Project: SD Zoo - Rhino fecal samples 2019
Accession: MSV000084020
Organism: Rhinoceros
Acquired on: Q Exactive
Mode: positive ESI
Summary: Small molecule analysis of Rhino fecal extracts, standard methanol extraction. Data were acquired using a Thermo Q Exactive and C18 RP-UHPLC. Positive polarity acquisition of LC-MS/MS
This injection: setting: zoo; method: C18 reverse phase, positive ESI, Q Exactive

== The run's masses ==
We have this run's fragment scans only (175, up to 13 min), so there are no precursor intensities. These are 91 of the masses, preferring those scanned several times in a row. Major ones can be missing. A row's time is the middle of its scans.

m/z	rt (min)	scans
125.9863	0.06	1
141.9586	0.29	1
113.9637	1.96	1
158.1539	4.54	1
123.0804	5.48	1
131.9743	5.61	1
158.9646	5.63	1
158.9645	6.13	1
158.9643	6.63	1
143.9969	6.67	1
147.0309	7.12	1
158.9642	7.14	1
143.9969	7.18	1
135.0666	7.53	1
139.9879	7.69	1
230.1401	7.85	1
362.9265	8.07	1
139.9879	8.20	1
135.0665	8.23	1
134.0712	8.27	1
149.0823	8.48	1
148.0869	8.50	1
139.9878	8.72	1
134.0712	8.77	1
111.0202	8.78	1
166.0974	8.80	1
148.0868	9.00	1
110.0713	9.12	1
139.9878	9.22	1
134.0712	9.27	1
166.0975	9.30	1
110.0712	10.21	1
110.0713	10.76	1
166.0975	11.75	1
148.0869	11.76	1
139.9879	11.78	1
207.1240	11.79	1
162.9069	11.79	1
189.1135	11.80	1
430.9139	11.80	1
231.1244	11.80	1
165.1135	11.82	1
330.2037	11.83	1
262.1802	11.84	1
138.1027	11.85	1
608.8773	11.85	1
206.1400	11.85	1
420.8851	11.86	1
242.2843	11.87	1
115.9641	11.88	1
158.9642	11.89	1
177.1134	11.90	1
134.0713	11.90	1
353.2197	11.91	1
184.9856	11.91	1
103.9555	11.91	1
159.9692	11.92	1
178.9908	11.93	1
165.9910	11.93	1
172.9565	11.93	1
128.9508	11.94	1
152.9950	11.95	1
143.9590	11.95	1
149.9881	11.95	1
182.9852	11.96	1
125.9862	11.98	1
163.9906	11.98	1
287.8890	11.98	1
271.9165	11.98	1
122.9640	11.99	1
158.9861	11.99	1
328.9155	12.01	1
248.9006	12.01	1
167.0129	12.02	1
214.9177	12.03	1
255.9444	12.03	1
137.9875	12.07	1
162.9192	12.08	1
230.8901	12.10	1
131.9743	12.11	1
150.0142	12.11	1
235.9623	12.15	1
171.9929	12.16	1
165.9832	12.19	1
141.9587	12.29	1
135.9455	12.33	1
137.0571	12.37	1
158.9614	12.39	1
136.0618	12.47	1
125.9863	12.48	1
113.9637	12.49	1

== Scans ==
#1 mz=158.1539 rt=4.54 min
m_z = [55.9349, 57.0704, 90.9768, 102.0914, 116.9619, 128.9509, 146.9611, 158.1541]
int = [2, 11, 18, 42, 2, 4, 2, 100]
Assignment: C9H20NO+; most likely C9H19NO as [M+H]+. No structure assigned. This scan alone may not settle the call. (p = 0.92).
Possible structures for C9H19NO [M+H]+ (probability): 3-methyl-N-(2-methylpropyl)butanamide, CC(C)CNC(=O)CC(C)C (0.04); N,N-dibutylformamide, CCCCN(C=O)CCCC (0.04); N-(2-methylpropyl)pentanamide, CCCCC(=O)NCC(C)C (0.04); none of these (0.88)
Fragment ions: 57.0704 C4H9+; 102.0914 C5H12NO+ (C4H8 lost); 158.1541 precursor

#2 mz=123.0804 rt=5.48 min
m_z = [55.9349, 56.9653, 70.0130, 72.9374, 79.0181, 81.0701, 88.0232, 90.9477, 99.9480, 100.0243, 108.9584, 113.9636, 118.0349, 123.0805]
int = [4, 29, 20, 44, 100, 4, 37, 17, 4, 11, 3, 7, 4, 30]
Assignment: C8H11O+; most likely C8H10O as [M+H]+. No structure assigned. Some main peaks are unassigned, so the spectrum may be mixed.

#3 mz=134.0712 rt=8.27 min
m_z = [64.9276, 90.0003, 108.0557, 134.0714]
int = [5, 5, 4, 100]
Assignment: C7H8N3+; most likely C7H7N3 as [M+H]+. No structure assigned.

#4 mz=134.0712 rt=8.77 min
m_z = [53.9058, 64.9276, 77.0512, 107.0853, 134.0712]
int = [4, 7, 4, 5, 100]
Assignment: C7H8N3+; most likely C7H7N3 as [M+H]+. No structure assigned.

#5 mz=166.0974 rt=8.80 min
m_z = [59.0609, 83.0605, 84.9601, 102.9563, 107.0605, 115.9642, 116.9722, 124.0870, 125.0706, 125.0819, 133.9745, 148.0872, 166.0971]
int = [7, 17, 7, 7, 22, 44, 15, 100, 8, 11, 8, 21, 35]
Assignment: C8H12N3O+; most likely C8H11N3O as [M+H]+. No structure assigned. (p = 0.94).
Fragment ions: 59.0609 C2H7N2+; 83.0605 C4H7N2+ (C4H5NO lost); 107.0605 C6H7N2+ (C2H5NO lost); 124.0870 C6H10N3+ (C2H2O lost); 125.0706 C6H9N2O+ (C2H3N lost); 148.0872 C8H10N3+ (H2O lost); 166.0971 precursor

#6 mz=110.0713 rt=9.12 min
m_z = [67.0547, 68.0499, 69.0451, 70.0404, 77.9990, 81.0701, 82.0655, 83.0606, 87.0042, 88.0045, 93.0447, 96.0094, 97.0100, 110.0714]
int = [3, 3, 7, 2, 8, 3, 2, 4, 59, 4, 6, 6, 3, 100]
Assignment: C5H8N3+; most likely C5H7N3 as [M+H]+. No structure assigned.

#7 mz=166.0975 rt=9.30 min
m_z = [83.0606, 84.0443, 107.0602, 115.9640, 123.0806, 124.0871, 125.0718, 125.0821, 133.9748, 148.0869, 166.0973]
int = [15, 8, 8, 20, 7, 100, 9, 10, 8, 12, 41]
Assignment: C8H12N3O+; most likely C8H11N3O as [M+H]+. No structure assigned. (p = 0.94).
Fragment ions: 83.0606 C4H7N2+ (C4H5NO lost); 84.0443 C4H6NO+ (C4H6N2 lost); 107.0602 C6H7N2+ (C2H5NO lost); 124.0871 C6H10N3+ (C2H2O lost); 125.0718 C6H9N2O+ (C2H3N lost); 148.0869 C8H10N3+ (H2O lost); 166.0973 precursor

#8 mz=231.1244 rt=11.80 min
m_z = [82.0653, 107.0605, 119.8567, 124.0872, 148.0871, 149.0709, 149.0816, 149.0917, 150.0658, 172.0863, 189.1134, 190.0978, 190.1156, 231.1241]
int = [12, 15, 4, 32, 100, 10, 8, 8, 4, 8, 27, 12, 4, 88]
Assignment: C12H15N4O+; most likely C12H14N4O as [M+H]+. No structure assigned. (p = 0.96).
Fragment ions: 82.0653 C5H8N+; 107.0605 C6H7N2+; 124.0872 C6H10N3+; 148.0871 C8H10N3+ (C4H5NO lost); 149.0709 C8H9N2O+ (C4H6N2 lost); 149.0816 C7H9N4+ (C5H6O lost); 150.0658 C7H8N3O+ (C5H7N lost); 172.0863 C10H10N3+ (C2H5NO lost); 189.1134 C10H13N4+ (C2H2O lost); 190.0978 C10H12N3O+ (C2H3N lost); 231.1241 precursor

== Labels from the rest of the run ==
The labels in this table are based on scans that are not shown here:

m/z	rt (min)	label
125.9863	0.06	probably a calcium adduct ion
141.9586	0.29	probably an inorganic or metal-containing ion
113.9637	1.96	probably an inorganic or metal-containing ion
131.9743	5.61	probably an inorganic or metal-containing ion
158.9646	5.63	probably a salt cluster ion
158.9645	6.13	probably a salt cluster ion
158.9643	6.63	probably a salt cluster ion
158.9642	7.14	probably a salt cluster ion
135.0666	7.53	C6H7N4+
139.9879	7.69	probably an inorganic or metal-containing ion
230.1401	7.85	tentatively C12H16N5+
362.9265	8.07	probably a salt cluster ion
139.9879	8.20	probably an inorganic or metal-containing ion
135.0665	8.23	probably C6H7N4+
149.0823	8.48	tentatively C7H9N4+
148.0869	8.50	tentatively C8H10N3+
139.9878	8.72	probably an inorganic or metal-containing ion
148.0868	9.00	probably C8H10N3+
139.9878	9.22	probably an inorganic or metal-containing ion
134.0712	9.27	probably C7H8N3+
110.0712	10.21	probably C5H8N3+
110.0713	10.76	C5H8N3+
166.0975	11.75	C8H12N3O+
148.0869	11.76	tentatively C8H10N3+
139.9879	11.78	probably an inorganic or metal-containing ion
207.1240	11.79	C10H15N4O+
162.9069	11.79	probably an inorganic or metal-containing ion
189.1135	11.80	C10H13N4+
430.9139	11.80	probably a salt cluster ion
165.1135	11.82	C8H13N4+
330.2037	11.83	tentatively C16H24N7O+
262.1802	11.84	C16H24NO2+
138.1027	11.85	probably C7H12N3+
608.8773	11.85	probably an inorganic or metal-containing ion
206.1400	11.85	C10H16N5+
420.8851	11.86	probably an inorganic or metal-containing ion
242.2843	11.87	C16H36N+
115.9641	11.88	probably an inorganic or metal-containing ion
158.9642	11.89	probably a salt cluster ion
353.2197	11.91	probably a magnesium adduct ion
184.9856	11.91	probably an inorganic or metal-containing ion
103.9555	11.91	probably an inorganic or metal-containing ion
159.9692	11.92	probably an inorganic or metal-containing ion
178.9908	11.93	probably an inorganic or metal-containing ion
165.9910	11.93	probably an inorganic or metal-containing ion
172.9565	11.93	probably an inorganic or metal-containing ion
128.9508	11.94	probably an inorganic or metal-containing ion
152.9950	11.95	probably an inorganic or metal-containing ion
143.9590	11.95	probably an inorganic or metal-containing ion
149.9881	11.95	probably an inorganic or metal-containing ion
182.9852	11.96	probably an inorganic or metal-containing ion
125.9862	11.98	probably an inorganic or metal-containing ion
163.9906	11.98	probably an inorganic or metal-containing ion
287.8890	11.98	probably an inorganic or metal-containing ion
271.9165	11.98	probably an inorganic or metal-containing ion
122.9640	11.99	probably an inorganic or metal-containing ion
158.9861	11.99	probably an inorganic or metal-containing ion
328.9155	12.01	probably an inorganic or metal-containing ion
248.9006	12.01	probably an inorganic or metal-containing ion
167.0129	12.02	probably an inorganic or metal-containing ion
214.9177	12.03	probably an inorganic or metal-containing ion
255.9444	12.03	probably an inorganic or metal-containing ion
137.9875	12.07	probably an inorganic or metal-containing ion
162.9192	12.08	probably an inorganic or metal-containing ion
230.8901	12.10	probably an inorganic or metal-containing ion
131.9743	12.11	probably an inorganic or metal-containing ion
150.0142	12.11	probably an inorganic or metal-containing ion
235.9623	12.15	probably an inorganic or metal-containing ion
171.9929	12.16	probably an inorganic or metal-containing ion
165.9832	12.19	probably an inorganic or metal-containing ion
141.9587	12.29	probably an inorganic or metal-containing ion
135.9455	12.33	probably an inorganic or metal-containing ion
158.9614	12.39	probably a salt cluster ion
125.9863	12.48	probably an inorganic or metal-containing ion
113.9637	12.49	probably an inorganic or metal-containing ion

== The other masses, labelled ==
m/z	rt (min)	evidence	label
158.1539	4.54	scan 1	probably C9H19NO [M+H]+
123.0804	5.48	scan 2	probably C8H10O [M+H]+ (the spectrum may be mixed)
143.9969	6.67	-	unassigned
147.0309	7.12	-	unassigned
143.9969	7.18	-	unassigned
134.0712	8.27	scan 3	probably C7H7N3 [M+H]+
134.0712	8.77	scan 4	probably C7H7N3 [M+H]+
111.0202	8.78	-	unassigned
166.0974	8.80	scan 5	probably C8H11N3O [M+H]+
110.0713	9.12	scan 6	probably C5H7N3 [M+H]+
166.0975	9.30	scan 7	probably C8H11N3O [M+H]+
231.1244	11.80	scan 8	probably C12H14N4O [M+H]+
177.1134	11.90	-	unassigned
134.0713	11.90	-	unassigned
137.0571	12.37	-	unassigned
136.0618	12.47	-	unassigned